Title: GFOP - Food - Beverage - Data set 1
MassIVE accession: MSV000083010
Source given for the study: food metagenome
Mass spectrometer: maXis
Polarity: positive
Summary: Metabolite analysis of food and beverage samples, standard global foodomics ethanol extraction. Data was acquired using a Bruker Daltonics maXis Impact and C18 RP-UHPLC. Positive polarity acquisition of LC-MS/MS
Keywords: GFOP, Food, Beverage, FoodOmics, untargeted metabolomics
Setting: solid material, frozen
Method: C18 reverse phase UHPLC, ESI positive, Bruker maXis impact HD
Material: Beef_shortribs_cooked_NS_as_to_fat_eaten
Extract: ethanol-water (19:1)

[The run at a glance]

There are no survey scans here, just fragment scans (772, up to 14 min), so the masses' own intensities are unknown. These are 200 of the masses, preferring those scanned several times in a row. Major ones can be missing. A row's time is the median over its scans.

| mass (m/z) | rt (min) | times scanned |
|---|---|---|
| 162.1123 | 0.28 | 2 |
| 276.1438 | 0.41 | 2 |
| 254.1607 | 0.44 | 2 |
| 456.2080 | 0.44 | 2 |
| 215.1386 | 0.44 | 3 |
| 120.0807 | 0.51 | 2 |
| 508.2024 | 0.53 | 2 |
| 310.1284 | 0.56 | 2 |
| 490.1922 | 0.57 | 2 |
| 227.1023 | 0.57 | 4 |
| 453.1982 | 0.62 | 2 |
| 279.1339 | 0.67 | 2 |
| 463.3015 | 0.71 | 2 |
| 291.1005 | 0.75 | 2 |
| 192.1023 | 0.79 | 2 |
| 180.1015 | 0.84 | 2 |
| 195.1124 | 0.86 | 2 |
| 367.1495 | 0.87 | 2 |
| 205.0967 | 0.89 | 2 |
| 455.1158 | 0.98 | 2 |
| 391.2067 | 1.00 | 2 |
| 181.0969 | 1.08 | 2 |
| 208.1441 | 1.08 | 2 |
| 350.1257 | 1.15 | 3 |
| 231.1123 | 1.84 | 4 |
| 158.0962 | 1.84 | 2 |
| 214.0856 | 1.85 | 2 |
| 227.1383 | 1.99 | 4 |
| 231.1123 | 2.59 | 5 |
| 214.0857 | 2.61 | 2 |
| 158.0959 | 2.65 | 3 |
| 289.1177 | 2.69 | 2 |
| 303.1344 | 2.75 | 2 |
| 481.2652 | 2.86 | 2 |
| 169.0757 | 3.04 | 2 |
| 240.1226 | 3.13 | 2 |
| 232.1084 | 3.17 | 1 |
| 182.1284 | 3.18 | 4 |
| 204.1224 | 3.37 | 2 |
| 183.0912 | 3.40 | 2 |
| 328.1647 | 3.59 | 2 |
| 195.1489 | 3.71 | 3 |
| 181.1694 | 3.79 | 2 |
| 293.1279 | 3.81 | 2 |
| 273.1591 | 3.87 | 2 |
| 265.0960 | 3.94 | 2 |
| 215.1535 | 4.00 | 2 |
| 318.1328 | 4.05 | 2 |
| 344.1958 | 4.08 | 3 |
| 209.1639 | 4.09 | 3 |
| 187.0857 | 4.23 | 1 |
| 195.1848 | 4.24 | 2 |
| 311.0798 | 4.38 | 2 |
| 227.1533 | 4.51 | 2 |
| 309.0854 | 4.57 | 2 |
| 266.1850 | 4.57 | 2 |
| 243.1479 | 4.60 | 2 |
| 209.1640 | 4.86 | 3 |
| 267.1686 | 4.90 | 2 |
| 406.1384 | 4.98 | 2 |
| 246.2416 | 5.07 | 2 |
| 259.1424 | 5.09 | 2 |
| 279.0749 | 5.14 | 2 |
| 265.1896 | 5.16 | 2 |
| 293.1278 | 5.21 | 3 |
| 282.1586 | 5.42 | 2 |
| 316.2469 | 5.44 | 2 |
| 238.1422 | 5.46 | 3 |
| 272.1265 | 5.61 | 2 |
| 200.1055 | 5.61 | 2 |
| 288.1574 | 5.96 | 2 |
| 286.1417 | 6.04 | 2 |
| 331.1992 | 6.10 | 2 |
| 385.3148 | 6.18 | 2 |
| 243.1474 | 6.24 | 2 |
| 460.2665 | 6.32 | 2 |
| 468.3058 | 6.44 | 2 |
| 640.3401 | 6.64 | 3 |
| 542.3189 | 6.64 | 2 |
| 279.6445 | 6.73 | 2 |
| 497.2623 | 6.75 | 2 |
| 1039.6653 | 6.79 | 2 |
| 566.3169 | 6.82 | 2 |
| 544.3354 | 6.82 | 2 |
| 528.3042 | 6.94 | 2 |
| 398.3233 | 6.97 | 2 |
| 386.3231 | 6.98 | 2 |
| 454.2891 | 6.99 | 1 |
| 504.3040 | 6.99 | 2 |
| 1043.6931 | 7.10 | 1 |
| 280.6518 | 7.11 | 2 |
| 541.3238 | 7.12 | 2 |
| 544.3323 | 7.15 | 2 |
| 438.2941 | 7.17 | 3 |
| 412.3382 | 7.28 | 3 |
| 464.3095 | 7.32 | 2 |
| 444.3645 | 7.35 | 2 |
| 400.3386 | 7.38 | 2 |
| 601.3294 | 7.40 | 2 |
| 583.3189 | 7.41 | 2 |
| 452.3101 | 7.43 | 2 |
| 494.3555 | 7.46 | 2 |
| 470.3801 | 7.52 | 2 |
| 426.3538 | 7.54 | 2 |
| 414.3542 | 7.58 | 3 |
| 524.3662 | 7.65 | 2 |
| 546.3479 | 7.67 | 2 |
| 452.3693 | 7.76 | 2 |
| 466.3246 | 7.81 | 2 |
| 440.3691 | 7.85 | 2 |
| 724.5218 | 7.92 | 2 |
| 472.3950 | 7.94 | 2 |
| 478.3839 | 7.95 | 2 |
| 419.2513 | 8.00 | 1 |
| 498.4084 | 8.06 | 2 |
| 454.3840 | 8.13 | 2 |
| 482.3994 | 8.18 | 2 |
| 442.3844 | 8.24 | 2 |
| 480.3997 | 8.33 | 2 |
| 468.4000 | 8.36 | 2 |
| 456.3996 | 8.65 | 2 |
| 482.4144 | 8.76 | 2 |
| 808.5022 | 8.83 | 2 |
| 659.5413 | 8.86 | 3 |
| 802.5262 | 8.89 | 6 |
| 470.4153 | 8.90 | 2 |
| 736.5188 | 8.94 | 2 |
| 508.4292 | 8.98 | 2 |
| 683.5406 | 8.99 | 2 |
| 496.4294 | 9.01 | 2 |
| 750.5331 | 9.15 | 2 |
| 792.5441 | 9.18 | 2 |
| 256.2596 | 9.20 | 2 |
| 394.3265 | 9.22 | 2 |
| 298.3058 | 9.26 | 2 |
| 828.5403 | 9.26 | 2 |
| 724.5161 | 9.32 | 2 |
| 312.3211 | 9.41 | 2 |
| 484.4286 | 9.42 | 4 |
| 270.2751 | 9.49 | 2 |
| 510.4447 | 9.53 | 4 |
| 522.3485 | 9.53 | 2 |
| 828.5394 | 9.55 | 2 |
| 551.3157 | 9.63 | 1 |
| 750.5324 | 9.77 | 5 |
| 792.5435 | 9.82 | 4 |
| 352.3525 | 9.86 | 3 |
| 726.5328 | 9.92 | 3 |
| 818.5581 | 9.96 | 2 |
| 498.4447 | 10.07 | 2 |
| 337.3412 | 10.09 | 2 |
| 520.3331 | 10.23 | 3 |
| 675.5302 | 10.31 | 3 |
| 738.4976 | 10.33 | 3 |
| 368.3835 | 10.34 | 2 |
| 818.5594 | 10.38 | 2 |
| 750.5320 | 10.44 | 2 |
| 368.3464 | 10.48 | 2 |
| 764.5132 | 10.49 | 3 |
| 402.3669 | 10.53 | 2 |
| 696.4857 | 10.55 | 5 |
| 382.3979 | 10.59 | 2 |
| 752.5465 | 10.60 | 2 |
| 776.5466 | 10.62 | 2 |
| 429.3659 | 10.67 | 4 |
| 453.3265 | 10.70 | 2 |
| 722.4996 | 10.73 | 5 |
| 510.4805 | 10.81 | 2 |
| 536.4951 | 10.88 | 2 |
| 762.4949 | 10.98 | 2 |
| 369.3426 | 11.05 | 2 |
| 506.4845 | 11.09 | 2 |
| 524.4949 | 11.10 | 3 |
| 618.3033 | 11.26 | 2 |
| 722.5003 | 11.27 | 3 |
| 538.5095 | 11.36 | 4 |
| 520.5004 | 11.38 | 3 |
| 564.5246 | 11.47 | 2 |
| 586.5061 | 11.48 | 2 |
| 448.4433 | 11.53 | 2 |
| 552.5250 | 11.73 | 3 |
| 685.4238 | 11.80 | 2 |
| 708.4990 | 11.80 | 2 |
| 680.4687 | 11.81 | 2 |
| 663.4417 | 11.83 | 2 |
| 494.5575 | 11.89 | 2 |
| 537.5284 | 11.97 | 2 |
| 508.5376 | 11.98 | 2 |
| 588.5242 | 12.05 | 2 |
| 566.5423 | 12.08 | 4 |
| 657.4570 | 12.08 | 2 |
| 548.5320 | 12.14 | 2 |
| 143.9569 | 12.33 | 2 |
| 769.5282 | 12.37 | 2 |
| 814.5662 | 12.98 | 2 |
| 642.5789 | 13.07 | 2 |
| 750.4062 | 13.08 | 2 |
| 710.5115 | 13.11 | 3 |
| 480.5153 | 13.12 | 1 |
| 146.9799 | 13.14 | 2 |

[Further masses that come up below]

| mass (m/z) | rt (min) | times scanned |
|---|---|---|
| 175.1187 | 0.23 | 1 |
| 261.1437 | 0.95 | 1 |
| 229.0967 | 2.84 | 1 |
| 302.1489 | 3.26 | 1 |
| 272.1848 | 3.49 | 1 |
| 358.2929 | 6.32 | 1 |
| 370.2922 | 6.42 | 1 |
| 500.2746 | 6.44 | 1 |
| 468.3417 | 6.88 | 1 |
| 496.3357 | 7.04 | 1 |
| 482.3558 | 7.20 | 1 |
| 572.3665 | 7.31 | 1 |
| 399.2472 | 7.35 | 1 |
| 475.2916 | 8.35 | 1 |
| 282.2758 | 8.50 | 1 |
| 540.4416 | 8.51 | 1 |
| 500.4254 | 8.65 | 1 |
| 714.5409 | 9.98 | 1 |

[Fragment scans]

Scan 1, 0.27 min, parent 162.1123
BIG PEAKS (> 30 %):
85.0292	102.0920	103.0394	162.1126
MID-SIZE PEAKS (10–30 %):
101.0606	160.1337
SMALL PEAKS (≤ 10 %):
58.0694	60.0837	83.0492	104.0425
C7H15NO3, seen as [M+H]+. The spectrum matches Carnitine, C[N+](C)(C)CC(O)CC(=O)[O-] (MSI level 2). (Organic nitrogen compounds > Organonitrogen compounds).
Peak formulas, by exact mass: m/z 85.0292 C4H5O2+ acylcarnitine marker | m/z 102.0920 C5H12NO+ (loss of C2H4O2) | m/z 103.0394 C4H7O3+ (loss of C3H9N) | m/z 162.1126 C7H16NO3+ (precursor)

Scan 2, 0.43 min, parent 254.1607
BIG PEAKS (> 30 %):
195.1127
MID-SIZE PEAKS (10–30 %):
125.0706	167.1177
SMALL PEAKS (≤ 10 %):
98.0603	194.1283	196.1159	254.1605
[M+H]+ of C11H19N5O2; a weak lead is Verpacamide A, NC(N)=NCCCC1NC(=O)C2CCCN2C1=O or something close to it. Likely class: Carboxylic acids and derivatives.
Peak formulas, by exact mass: m/z 98.0603 C5H8NO+ (loss of C6H12N4O) | m/z 125.0706 C6H9N2O+ (loss of C5H11N3O) | m/z 167.1177 C9H15N2O+ (loss of C2H5N3O) | m/z 195.1127 C10H15N2O2+ (loss of CH5N3) | m/z 254.1605 C11H20N5O2+ (precursor)

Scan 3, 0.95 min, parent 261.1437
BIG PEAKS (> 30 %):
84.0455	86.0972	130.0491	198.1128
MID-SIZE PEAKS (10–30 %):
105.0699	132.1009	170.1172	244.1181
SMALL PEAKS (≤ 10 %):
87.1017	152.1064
Likely gamma-Glutamylleucine, CC(C)CC(NC(=O)CCC(N)C(=O)O)C(=O)O or a close isomer (C11H20N2O5, [M+H]+). Likely class: Carboxylic acids and derivatives.
Peak formulas, by exact mass: m/z 84.0455 C4H6NO+ (loss of C7H15NO4) | m/z 86.0972 C5H12N+ (loss of C6H9NO5) | m/z 105.0699 C8H9+ | m/z 130.0491 C5H8NO3+ (loss of C6H13NO2) | m/z 132.1009 C6H14NO2+ (loss of C5H7NO3) | m/z 152.1064 C9H14NO+ (loss of C2H7NO4) | m/z 170.1172 C9H16NO2+ (loss of C2H5NO3) | m/z 198.1128 C10H16NO3+ (loss of CH5NO2) | m/z 244.1181 C11H18NO5+ (loss of NH3)
Possible structures for C11H20N2O5 [M+H]+ (probability): 0.47 gamma-Glutamylleucine, CC(C)CC(NC(=O)CCC(N)C(=O)O)C(=O)O | 0.05 gamma-Glu-Ile, CCC(C)C(NC(=O)CCC(N)C(=O)O)C(=O)O | 0.04 CC(C)CC(NC(CCC(N)=O)C(=O)O)C(=O)O | 0.03 Glu-Leu, CC(C)CC(NC(=O)C(N)CCC(=O)O)C(=O)O | 0.41 none of these

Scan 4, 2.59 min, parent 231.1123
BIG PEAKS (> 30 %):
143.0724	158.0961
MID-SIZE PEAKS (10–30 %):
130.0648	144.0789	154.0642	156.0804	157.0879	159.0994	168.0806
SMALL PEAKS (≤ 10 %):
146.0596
C13H14N2O2, seen as [M+H]+. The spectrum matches Tetrahydroharman-3-carboxylic acid, CC1NC(C(=O)O)Cc2c1[nH]c1ccccc21 (MSI level 2). Compound class: Harmala alkaloids.
Peak formulas, by exact mass: m/z 130.0648 C9H8N+ indolylmethyl (quinolinium) | m/z 144.0789 C10H10N+ (loss of C3H5NO2) | m/z 146.0596 C9H8NO+ (loss of C4H7NO) | m/z 154.0642 C11H8N+ (loss of C2H7NO2) | m/z 156.0804 C11H10N+ (loss of C2H5NO2) | m/z 158.0961 C11H12N+ (loss of C2H3NO2) | m/z 168.0806 C12H10N+ (loss of CH5NO2)

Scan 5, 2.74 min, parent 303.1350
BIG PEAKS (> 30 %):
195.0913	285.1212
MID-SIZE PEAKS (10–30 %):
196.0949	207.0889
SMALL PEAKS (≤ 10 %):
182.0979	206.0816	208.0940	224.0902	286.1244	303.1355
[M+H]+ of C16H18N2O4; best candidate, uncertain: Aspergillspin B, OCC(O)C(O)CC(O)c1nccc2c1[nH]c1ccccc12. Likely class: Harmala alkaloids.
Peak formulas, by exact mass: m/z 195.0913 C13H11N2+ (loss of C3H8O4) | m/z 206.0816 C11H12NO3+ (loss of C5H7NO) | m/z 207.0889 C14H11N2+ | m/z 224.0902 C11H14NO4+ (loss of C5H5N) | m/z 285.1212 C16H17N2O3+ (loss of H2O) | m/z 303.1355 C16H19N2O4+ (precursor)
Possible structures for C16H18N2O4 [M+H]+ (probability): 0.63 Aspergillspin B, OCC(O)C(O)CC(O)c1nccc2c1[nH]c1ccccc12 | 0.37 none of these

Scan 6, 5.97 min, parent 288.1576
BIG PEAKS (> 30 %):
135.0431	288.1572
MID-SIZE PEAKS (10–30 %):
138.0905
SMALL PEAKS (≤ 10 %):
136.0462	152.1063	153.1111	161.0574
Piperanine, C17H21NO3, [M+H]+, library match (level 2). SMILES O=C(C=CCCc1ccc2c(c1)OCO2)N1CCCCC1. Belongs to Organoheterocyclic compounds > Benzodioxoles.
Peak formulas, by exact mass: m/z 135.0431 C8H7O2+ methylenedioxybenzyl or methoxybenzoyl | m/z 138.0905 C8H12NO+ (piece *C=CC(=O)N1CCCCC1) | m/z 152.1063 C9H14NO+ (piece *CC=CC(=O)N1CCCCC1) | m/z 161.0574 C10H9O2+ (loss of C7H13NO) | m/z 288.1572 C17H22NO3+ (precursor)

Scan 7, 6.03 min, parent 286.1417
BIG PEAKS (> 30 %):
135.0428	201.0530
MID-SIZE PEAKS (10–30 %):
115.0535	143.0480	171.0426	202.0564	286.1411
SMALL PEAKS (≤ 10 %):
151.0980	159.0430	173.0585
[M+H]+ of Piperine (C17H19NO3); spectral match. O=C(C=CC=Cc1ccc2c(c1)OCO2)N1CCCCC1. Belongs to Alkaloids and derivatives.
Peak formulas, by exact mass: m/z 115.0535 C9H7+ (loss of C8H13NO3) | m/z 135.0428 C8H7O2+ (loss of C9H13NO) | m/z 143.0480 C10H7O+ (loss of C7H13NO2) | m/z 159.0430 C10H7O2+ (loss of C7H13NO) | m/z 171.0426 C11H7O2+ (loss of C6H13NO) | m/z 173.0585 C11H9O2+ (piece *C=CC=Cc1ccc2c(c1)OCO2) | m/z 201.0530 C12H9O3+ (piece *C(=O)C=CC=Cc1ccc2c(c1)OCO2) | m/z 286.1411 C17H20NO3+ (precursor)

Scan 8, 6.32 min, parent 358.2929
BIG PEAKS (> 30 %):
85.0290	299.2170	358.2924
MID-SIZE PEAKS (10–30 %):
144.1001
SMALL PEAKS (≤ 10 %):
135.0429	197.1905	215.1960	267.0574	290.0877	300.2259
CAR 13:0, C20H39NO4, [M+H]+; acylcarnitine by its class-specific fragments.
Peak formulas, by exact mass: m/z 85.0290 C4H5O2+ | m/z 135.0429 C8H7O2+ | m/z 144.1001 C7H14NO2+ | m/z 197.1905 C13H25O+ (loss of C7H15NO3) | m/z 299.2170 C17H31O4+ (loss of C3H9N) | m/z 358.2924 C20H40NO4+ (precursor)

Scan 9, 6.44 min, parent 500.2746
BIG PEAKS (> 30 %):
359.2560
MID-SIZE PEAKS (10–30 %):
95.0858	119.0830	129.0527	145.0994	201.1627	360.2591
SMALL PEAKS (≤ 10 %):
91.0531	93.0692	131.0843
[M+H]+ of LPE 20:5, C25H42NO7P (rule-based lipid annotation).
Peak formulas, by exact mass: m/z 91.0531 C7H7+ | m/z 93.0692 C7H9+ | m/z 95.0858 C7H11+ | m/z 119.0830 C9H11+ | m/z 129.0527 C6H9O3+ | m/z 131.0843 C10H11+ | m/z 145.0994 C11H13+ | m/z 201.1627 C15H21+ | m/z 359.2560 C23H35O3+ (loss of C2H8NO4P)

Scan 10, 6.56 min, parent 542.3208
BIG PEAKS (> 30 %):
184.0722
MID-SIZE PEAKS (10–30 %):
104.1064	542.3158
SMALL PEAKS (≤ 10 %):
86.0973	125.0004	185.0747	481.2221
Lipid: LPC 20:5 (C28H48NO7P, [M+H]+). Double-bond position and branching are not determined.
Peak formulas, by exact mass: m/z 104.1064 C5H14NO+ | m/z 125.0004 C2H6O4P+ | m/z 184.0722 C5H15NO4P+

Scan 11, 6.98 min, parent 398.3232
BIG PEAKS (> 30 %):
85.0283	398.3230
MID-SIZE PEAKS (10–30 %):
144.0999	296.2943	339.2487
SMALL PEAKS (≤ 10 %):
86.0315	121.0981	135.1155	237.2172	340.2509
acylcarnitine; CAR 16:1; C23H43NO4; [M+H]+.
Peak formulas, by exact mass: m/z 85.0283 C4H5O2+ | m/z 135.1155 C10H15+ | m/z 144.0999 C7H14NO2+ | m/z 296.2943 C19H38NO+ (loss of C4H6O3) | m/z 339.2487 C20H35O4+ (loss of C3H9N) | m/z 398.3230 C23H44NO4+ (precursor)

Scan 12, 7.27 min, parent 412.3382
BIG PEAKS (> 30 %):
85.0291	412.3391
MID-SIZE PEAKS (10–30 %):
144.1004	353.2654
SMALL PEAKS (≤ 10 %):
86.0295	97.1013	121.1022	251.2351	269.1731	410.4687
acylcarnitine; CAR 17:1; C24H45NO4; [M+H]+.
Peak formulas, by exact mass: m/z 85.0291 C4H5O2+ | m/z 97.1013 C7H13+ | m/z 121.1022 C9H13+ | m/z 144.1004 C7H14NO2+ | m/z 251.2351 C17H31O+ (loss of C7H15NO3) | m/z 269.1731 C15H25O4+ (loss of C9H21N) | m/z 353.2654 C21H37O4+ (loss of C3H9N) | m/z 412.3391 C24H46NO4+ (precursor)

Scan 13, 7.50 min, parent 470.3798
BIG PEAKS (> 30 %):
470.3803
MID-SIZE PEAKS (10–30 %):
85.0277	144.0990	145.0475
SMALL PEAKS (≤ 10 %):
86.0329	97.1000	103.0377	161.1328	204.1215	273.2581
CAR 20:1;O, C27H51NO5, [M+H]+; acylcarnitine by its class-specific fragments.
Peak formulas, by exact mass: m/z 85.0277 C4H5O2+ | m/z 97.1000 C7H13+ | m/z 103.0377 C4H7O3+ | m/z 145.0475 C6H9O4+ | m/z 161.1328 C12H17+ | m/z 204.1215 C9H18NO4+ | m/z 470.3803 C27H52NO5+ (precursor)

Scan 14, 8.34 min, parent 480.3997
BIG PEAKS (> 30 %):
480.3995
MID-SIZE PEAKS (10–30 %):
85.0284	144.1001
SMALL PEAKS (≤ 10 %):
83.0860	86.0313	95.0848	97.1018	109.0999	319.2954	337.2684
Lipid: CAR 22:2 (C29H53NO4, [M+H]+).
Peak formulas, by exact mass: m/z 83.0860 C6H11+ | m/z 85.0284 C4H5O2+ | m/z 95.0848 C7H11+ | m/z 97.1018 C7H13+ | m/z 109.0999 C8H13+ | m/z 144.1001 C7H14NO2+ | m/z 319.2954 C22H39O+ (loss of C7H15NO3) | m/z 337.2684 C21H37O3+ (loss of C8H17NO) | m/z 480.3995 C29H54NO4+ (precursor)

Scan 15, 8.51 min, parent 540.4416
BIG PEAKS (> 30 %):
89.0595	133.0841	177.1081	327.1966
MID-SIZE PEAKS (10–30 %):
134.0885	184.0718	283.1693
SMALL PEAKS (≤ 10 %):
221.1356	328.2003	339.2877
[M+NH4]+ of C28H58O8; a weak lead is CCCCCCCCCCCCCCOCCOCCOCCOCCOCCOCCOCCO or something close to it. Likely class: Organooxygen compounds.
Peak formulas, by exact mass: m/z 327.1966 C14H31O8+

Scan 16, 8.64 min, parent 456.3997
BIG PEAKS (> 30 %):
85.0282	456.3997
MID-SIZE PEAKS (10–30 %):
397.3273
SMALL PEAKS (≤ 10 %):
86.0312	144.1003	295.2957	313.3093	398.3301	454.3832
acylcarnitine; CAR 20:0; C27H53NO4; [M+H]+.
Peak formulas, by exact mass: m/z 85.0282 C4H5O2+ | m/z 144.1003 C7H14NO2+ | m/z 295.2957 C20H39O+ (loss of C7H15NO3) | m/z 397.3273 C24H45O4+ (loss of C3H9N) | m/z 456.3997 C27H54NO4+ (precursor)

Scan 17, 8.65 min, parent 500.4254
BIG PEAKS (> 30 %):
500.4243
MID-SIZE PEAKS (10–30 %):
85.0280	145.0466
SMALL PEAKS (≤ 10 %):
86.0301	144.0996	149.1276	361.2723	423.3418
Lipid: CAR 22:0;O (C29H57NO5, [M+H]+). Only the carbons, unsaturation and extra oxygens of the chain are known.
Peak formulas, by exact mass: m/z 85.0280 C4H5O2+ | m/z 144.0996 C7H14NO2+ | m/z 423.3418 C26H47O4+ | m/z 500.4243 C29H58NO5+ (precursor)

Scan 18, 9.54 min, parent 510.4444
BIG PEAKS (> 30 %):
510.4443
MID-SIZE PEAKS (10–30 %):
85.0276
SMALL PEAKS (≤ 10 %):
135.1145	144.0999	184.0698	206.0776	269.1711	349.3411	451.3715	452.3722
Tentatively the lipid CAR 24:1 (C31H60NO4, [M]+).
Peak formulas, by exact mass: m/z 85.0276 C4H5O2+ | m/z 135.1145 C10H15+ | m/z 144.0999 C7H14NO2+ | m/z 269.1711 C15H25O4+ | m/z 349.3411 C24H45O+ (loss of C7H15NO3) | m/z 451.3715 C28H51O4+ (loss of C3H9N) | m/z 510.4443 C31H60NO4+ (precursor)

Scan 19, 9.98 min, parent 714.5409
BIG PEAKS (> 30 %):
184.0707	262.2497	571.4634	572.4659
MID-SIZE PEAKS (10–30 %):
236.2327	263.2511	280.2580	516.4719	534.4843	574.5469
ether phosphatidylcholine; PC O-32:3; C40H76NO7P; [M+H]+.
Peak formulas, by exact mass: m/z 184.0707 C5H15NO4P+ | m/z 262.2497 C18H32N+ | m/z 534.4843 C34H64NO3+ (loss of C6H13O4P)

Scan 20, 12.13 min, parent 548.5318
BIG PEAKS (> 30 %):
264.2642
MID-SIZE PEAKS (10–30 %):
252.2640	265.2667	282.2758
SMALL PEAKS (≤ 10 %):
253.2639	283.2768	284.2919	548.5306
Tentatively the lipid Cer 36:1;O2 (C36H71NO3, [M+H-H2O]+).
Peak formulas, by exact mass: m/z 264.2642 C18H34N+ | m/z 282.2758 C18H36NO+

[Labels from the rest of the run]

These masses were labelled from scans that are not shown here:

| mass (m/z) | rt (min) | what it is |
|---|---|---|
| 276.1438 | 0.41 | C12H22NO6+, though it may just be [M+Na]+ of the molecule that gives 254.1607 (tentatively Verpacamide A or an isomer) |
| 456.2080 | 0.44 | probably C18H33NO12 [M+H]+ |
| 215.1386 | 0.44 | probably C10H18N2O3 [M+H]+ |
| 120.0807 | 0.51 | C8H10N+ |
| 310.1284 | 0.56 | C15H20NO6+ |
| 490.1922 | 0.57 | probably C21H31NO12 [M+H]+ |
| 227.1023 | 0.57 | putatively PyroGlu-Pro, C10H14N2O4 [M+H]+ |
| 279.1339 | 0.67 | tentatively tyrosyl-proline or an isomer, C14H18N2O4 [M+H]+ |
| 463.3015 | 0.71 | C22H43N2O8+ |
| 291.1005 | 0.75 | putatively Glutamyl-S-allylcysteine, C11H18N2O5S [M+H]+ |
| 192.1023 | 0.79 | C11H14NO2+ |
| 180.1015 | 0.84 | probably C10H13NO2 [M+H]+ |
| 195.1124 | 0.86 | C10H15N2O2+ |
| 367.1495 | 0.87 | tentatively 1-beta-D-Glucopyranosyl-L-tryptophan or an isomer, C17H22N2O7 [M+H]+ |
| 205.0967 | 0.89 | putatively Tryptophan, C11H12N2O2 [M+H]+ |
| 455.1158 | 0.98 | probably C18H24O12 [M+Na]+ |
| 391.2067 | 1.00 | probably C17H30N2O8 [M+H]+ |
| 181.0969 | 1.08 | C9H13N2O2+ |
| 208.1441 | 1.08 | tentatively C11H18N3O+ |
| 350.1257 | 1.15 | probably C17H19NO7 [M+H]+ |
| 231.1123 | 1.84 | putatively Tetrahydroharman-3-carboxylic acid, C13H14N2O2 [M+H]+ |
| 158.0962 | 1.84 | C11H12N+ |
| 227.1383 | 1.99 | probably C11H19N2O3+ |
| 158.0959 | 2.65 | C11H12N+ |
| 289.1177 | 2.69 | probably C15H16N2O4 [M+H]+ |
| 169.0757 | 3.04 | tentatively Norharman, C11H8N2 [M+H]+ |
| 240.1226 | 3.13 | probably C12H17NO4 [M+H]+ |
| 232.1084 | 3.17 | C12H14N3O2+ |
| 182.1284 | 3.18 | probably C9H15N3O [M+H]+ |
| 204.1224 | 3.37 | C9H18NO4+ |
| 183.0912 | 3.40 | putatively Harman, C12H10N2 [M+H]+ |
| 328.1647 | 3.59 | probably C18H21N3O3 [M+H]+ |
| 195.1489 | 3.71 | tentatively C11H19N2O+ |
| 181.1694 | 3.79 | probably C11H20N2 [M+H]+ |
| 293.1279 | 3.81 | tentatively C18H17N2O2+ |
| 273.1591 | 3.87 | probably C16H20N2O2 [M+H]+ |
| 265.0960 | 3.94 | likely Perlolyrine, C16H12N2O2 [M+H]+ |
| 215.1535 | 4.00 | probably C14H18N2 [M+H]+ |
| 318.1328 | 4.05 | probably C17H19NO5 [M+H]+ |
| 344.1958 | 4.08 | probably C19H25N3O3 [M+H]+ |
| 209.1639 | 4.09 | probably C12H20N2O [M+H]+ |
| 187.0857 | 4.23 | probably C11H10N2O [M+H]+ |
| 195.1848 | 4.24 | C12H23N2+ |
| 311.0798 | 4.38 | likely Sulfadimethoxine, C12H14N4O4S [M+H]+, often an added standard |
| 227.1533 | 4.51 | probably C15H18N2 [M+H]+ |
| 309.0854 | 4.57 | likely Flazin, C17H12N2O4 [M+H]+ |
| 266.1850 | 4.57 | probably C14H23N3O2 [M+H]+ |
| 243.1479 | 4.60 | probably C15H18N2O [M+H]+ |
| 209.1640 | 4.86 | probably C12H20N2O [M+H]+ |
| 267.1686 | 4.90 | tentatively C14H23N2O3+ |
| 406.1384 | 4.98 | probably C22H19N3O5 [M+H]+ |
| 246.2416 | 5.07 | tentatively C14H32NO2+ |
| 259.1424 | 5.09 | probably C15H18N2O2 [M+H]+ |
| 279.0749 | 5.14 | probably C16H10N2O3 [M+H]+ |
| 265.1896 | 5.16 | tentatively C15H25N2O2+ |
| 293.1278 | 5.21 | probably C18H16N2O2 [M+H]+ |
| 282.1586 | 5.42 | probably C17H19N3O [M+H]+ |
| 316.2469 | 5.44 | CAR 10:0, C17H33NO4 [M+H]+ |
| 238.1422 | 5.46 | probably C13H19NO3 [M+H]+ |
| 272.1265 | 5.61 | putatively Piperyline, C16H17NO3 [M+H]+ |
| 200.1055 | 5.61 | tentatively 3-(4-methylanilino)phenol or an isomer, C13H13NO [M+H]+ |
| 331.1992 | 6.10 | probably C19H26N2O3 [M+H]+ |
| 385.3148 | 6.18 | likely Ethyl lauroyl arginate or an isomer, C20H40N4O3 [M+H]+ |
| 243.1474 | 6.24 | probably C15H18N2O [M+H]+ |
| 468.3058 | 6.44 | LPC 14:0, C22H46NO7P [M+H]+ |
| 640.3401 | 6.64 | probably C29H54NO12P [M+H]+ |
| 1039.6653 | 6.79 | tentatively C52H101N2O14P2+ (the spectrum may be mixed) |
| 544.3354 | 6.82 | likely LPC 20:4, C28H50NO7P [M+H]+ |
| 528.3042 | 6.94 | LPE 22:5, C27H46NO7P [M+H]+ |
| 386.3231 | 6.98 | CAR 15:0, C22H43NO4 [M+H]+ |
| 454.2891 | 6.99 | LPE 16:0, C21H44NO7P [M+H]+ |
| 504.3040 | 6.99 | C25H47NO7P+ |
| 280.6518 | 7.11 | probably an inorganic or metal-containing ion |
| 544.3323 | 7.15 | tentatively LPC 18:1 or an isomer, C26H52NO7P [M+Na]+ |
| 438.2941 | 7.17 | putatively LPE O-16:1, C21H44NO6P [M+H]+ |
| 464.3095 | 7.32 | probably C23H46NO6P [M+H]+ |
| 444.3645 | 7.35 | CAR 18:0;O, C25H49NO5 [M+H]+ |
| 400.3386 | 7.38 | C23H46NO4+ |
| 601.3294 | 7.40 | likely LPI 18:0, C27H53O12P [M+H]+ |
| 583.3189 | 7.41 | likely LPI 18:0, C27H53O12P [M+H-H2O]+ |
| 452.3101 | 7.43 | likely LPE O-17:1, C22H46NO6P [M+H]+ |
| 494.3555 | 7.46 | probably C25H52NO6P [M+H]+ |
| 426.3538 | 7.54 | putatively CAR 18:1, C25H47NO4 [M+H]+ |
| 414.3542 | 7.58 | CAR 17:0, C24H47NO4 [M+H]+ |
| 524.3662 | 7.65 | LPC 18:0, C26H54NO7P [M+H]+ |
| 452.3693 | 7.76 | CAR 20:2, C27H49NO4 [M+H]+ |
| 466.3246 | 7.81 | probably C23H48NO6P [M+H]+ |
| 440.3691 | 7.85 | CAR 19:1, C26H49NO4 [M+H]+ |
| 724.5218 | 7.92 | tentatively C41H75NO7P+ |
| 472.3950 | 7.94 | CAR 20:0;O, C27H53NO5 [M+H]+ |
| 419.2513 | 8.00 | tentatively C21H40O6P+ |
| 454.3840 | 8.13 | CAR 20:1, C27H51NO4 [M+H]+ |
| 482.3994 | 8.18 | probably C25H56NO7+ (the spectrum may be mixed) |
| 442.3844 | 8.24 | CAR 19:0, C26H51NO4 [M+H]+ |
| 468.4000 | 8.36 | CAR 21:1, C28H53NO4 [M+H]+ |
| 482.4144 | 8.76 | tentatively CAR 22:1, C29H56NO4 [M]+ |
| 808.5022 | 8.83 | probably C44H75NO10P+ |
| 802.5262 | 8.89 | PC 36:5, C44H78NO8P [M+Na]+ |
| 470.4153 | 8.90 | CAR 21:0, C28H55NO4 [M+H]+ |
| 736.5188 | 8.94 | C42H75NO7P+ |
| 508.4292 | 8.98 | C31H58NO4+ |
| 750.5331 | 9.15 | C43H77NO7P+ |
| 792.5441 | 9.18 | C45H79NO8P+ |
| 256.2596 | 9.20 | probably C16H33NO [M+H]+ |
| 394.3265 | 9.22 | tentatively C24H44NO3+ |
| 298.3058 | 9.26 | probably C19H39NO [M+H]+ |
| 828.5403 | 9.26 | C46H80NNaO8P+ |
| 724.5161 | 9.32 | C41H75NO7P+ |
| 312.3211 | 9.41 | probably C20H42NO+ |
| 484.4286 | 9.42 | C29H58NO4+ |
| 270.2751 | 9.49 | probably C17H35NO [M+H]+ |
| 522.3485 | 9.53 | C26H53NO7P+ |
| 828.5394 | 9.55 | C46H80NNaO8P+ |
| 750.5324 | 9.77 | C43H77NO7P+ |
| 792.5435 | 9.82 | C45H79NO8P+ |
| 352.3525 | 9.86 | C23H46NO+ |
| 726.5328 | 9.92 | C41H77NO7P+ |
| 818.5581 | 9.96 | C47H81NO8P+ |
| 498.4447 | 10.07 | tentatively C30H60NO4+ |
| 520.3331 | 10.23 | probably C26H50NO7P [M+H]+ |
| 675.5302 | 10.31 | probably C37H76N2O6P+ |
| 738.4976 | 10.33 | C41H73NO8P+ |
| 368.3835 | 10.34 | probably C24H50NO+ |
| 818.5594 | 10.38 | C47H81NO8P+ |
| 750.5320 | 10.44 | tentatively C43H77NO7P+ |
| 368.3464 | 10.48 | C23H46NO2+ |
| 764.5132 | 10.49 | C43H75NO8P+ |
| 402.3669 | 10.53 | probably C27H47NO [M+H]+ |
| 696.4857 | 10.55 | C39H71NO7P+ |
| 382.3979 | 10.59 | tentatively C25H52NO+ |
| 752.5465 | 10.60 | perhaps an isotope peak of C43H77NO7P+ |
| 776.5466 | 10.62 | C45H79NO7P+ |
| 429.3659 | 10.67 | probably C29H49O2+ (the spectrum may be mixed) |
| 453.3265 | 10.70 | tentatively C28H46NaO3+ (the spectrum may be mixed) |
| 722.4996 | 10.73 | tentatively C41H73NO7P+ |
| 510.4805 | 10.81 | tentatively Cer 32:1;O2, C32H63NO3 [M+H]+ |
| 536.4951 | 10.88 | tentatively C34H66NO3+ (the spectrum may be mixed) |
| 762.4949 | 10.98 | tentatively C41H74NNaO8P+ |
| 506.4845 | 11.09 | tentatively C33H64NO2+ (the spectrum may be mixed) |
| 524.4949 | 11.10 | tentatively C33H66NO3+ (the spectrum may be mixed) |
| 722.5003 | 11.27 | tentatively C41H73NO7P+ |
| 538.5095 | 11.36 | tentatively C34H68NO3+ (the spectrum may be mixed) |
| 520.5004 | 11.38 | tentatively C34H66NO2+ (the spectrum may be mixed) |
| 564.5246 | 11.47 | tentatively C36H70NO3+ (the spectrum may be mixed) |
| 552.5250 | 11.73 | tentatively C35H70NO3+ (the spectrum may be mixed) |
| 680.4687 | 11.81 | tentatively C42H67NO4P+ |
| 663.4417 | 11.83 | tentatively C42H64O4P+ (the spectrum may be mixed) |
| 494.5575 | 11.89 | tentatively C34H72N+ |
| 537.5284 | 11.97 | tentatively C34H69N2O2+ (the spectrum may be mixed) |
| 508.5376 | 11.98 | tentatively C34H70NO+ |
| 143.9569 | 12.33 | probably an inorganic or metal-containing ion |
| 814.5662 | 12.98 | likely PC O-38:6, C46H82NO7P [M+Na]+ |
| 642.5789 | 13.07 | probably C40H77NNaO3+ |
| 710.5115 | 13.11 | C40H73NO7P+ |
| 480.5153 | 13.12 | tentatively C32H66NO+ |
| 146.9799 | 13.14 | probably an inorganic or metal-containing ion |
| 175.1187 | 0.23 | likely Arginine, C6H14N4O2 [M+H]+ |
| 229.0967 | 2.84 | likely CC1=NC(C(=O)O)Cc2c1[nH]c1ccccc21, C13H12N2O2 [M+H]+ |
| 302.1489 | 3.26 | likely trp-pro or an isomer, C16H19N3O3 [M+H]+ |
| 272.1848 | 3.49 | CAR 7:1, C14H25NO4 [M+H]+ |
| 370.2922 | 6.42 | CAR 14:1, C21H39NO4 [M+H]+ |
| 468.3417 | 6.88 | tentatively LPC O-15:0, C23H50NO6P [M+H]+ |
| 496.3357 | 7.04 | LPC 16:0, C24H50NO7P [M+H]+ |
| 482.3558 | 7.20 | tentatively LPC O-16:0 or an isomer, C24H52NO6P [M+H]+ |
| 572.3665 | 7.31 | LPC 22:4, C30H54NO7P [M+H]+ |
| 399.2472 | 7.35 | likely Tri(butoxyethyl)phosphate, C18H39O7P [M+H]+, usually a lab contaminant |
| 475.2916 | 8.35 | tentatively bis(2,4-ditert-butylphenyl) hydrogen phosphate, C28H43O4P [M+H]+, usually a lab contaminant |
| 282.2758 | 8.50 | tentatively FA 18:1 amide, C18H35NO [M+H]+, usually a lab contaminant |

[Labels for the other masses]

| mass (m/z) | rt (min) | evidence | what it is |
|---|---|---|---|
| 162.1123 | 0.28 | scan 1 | putatively Carnitine, C7H15NO3 [M+H]+ |
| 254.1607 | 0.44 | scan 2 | tentatively Verpacamide A or an isomer, C11H19N5O2 [M+H]+ |
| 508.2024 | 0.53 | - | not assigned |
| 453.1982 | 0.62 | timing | probably [2M+H]+ of the molecule that gives 227.1023 (putatively PyroGlu-Pro) |
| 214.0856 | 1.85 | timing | probably [M+H-NH3]+ of the molecule that gives 231.1123 (putatively Tetrahydroharman-3-carboxylic acid) |
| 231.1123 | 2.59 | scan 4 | putatively Tetrahydroharman-3-carboxylic acid, C13H14N2O2 [M+H]+ |
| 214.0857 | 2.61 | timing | probably [M+H-NH3]+ of the molecule that gives 231.1123 (putatively Tetrahydroharman-3-carboxylic acid) |
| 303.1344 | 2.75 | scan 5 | tentatively Aspergillspin B, C16H18N2O4 [M+H]+ |
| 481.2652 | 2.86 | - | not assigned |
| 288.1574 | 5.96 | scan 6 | putatively Piperanine, C17H21NO3 [M+H]+ |
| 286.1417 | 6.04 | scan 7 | putatively Piperine, C17H19NO3 [M+H]+ |
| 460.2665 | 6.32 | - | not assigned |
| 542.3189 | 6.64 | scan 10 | LPC 20:5, C28H48NO7P [M+H]+ |
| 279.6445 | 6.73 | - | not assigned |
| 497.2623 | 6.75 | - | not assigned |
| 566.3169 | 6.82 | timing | probably [M+Na]+ of the molecule that gives 544.3354 (likely LPC 20:4) |
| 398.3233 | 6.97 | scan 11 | CAR 16:1, C23H43NO4 [M+H]+ |
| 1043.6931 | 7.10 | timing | probably [2M+H]+ of the molecule that gives 544.3323 (tentatively LPC 18:1 or an isomer) |
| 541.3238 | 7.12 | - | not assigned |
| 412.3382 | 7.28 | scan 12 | CAR 17:1, C24H45NO4 [M+H]+ |
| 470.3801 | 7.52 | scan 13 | CAR 20:1;O, C27H51NO5 [M+H]+ |
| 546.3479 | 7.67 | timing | probably [M+Na]+ of the molecule that gives 524.3662 (LPC 18:0) |
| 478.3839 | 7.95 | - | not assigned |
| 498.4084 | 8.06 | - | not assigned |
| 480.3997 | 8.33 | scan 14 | CAR 22:2, C29H53NO4 [M+H]+ |
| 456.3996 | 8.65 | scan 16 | CAR 20:0, C27H53NO4 [M+H]+ |
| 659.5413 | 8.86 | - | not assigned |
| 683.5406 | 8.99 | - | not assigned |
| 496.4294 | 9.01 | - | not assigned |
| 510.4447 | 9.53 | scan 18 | tentatively CAR 24:1, C31H60NO4 [M]+ |
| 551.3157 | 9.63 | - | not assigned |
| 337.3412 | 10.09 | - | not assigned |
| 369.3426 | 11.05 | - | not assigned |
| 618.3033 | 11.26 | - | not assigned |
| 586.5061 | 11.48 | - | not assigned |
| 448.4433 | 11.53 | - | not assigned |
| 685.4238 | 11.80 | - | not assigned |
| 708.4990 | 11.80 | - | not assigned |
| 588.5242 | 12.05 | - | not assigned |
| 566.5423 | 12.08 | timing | probably [M+H]+ of the molecule that gives 548.5320 (tentatively Cer 36:1;O2) |
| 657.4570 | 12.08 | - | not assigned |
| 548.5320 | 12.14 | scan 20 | tentatively Cer 36:1;O2, C36H71NO3 [M+H-H2O]+ |
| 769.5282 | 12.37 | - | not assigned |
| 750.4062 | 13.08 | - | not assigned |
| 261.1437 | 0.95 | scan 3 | likely gamma-Glutamylleucine or an isomer, C11H20N2O5 [M+H]+ |
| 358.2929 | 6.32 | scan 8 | CAR 13:0, C20H39NO4 [M+H]+ |
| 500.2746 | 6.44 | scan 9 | LPE 20:5, C25H42NO7P [M+H]+ |
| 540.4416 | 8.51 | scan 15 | tentatively CCCCCCCCCCCCCCOCCOCCOCCOCCOCCOCCOCCO or an isomer, C28H58O8 [M+NH4]+, usually a lab contaminant |
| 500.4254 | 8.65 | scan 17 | CAR 22:0;O, C29H57NO5 [M+H]+ |
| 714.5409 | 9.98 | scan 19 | PC O-32:3, C40H76NO7P [M+H]+ |

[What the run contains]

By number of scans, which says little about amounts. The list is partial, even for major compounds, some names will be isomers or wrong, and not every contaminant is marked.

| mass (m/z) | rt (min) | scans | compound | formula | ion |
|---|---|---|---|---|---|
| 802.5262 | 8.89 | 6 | PC 36:5 | C44H78NO8P | [M+Na]+ |
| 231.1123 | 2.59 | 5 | putatively Tetrahydroharman-3-carboxylic acid | C13H14N2O2 | [M+H]+ |
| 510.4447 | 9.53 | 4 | tentatively CAR 24:1 | C31H60NO4 | [M]+ |
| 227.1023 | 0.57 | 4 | putatively PyroGlu-Pro | C10H14N2O4 | [M+H]+ |
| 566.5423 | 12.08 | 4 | tentatively Cer 36:1;O2 | C36H71NO3 | probably [M+H]+ |
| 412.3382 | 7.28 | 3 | CAR 17:1 | C24H45NO4 | [M+H]+ |
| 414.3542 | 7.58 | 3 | CAR 17:0 | C24H47NO4 | [M+H]+ |
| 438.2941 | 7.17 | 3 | putatively LPE O-16:1 | C21H44NO6P | [M+H]+ |
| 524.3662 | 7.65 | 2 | LPC 18:0 | C26H54NO7P | [M+H]+ |
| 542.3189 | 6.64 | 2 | LPC 20:5 | C28H48NO7P | [M+H]+ |
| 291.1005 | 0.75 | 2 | putatively Glutamyl-S-allylcysteine | C11H18N2O5S | [M+H]+ |
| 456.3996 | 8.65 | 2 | CAR 20:0 | C27H53NO4 | [M+H]+ |
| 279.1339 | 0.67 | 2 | tentatively tyrosyl-proline or an isomer | C14H18N2O4 | [M+H]+ |
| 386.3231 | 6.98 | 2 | CAR 15:0 | C22H43NO4 | [M+H]+ |
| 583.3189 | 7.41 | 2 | likely LPI 18:0 | C27H53O12P | [M+H-H2O]+ |
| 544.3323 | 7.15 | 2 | tentatively LPC 18:1 or an isomer | C26H52NO7P | [M+Na]+ |
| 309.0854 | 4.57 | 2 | likely Flazin | C17H12N2O4 | [M+H]+ |
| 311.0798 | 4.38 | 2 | likely Sulfadimethoxine, often an added standard | C12H14N4O4S | [M+H]+ |
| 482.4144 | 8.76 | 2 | tentatively CAR 22:1 | C29H56NO4 | [M]+ |
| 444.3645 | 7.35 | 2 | CAR 18:0;O | C25H49NO5 | [M+H]+ |
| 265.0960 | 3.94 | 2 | likely Perlolyrine | C16H12N2O2 | [M+H]+ |
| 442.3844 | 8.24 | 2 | CAR 19:0 | C26H51NO4 | [M+H]+ |
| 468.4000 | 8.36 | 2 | CAR 21:1 | C28H53NO4 | [M+H]+ |
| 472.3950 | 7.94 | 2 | CAR 20:0;O | C27H53NO5 | [M+H]+ |
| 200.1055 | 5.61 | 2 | tentatively 3-(4-methylanilino)phenol or an isomer | C13H13NO | [M+H]+ |
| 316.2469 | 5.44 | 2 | CAR 10:0 | C17H33NO4 | [M+H]+ |
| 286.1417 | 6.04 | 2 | putatively Piperine | C17H19NO3 | [M+H]+ |
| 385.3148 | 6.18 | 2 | likely Ethyl lauroyl arginate or an isomer | C20H40N4O3 | [M+H]+ |
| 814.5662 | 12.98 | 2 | likely PC O-38:6 | C46H82NO7P | [M+Na]+ |
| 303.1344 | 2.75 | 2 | tentatively Aspergillspin B | C16H18N2O4 | [M+H]+ |
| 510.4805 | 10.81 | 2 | tentatively Cer 32:1;O2 | C32H63NO3 | [M+H]+ |
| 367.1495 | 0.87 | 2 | tentatively 1-beta-D-Glucopyranosyl-L-tryptophan or an isomer | C17H22N2O7 | [M+H]+ |
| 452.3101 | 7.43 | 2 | likely LPE O-17:1 | C22H46NO6P | [M+H]+ |
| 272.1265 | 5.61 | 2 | putatively Piperyline | C16H17NO3 | [M+H]+ |
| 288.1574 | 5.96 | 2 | putatively Piperanine | C17H21NO3 | [M+H]+ |
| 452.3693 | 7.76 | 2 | CAR 20:2 | C27H49NO4 | [M+H]+ |
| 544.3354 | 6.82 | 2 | likely LPC 20:4 | C28H50NO7P | [M+H]+ |
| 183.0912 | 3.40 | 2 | putatively Harman | C12H10N2 | [M+H]+ |
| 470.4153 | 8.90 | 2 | CAR 21:0 | C28H55NO4 | [M+H]+ |
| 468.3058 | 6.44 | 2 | LPC 14:0 | C22H46NO7P | [M+H]+ |
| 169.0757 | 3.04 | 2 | tentatively Norharman | C11H8N2 | [M+H]+ |
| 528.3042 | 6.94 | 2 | LPE 22:5 | C27H46NO7P | [M+H]+ |
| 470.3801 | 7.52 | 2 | CAR 20:1;O | C27H51NO5 | [M+H]+ |
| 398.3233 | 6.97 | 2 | CAR 16:1 | C23H43NO4 | [M+H]+ |
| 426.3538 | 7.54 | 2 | putatively CAR 18:1 | C25H47NO4 | [M+H]+ |
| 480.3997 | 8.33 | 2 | CAR 22:2 | C29H53NO4 | [M+H]+ |
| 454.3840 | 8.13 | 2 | CAR 20:1 | C27H51NO4 | [M+H]+ |
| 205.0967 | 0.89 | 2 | putatively Tryptophan | C11H12N2O2 | [M+H]+ |
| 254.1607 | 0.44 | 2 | tentatively Verpacamide A or an isomer | C11H19N5O2 | [M+H]+ |
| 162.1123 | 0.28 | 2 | putatively Carnitine | C7H15NO3 | [M+H]+ |
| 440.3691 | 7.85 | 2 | CAR 19:1 | C26H49NO4 | [M+H]+ |
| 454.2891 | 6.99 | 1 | LPE 16:0 | C21H44NO7P | [M+H]+ |
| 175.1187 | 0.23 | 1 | likely Arginine | C6H14N4O2 | [M+H]+ |
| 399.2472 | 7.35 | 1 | likely Tri(butoxyethyl)phosphate, usually a lab contaminant | C18H39O7P | [M+H]+ |
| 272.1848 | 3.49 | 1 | CAR 7:1 | C14H25NO4 | [M+H]+ |
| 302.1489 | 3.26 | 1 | likely trp-pro or an isomer | C16H19N3O3 | [M+H]+ |
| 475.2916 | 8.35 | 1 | tentatively bis(2,4-ditert-butylphenyl) hydrogen phosphate, usually a lab contaminant | C28H43O4P | [M+H]+ |
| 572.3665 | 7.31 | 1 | LPC 22:4 | C30H54NO7P | [M+H]+ |
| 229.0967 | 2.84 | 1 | likely CC1=NC(C(=O)O)Cc2c1[nH]c1ccccc21 | C13H12N2O2 | [M+H]+ |
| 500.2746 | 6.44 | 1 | LPE 20:5 | C25H42NO7P | [M+H]+ |
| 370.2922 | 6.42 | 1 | CAR 14:1 | C21H39NO4 | [M+H]+ |
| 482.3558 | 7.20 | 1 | tentatively LPC O-16:0 or an isomer | C24H52NO6P | [M+H]+ |
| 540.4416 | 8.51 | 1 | tentatively CCCCCCCCCCCCCCOCCOCCOCCOCCOCCOCCOCCO or an isomer, usually a lab contaminant | C28H58O8 | [M+NH4]+ |
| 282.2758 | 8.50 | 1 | tentatively FA 18:1 amide, usually a lab contaminant | C18H35NO | [M+H]+ |
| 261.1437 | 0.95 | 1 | likely gamma-Glutamylleucine or an isomer | C11H20N2O5 | [M+H]+ |
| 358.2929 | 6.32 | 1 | CAR 13:0 | C20H39NO4 | [M+H]+ |
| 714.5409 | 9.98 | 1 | PC O-32:3 | C40H76NO7P | [M+H]+ |
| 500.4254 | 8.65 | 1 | CAR 22:0;O | C29H57NO5 | [M+H]+ |
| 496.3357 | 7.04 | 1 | LPC 16:0 | C24H50NO7P | [M+H]+ |
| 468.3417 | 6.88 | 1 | tentatively LPC O-15:0 | C23H50NO6P | [M+H]+ |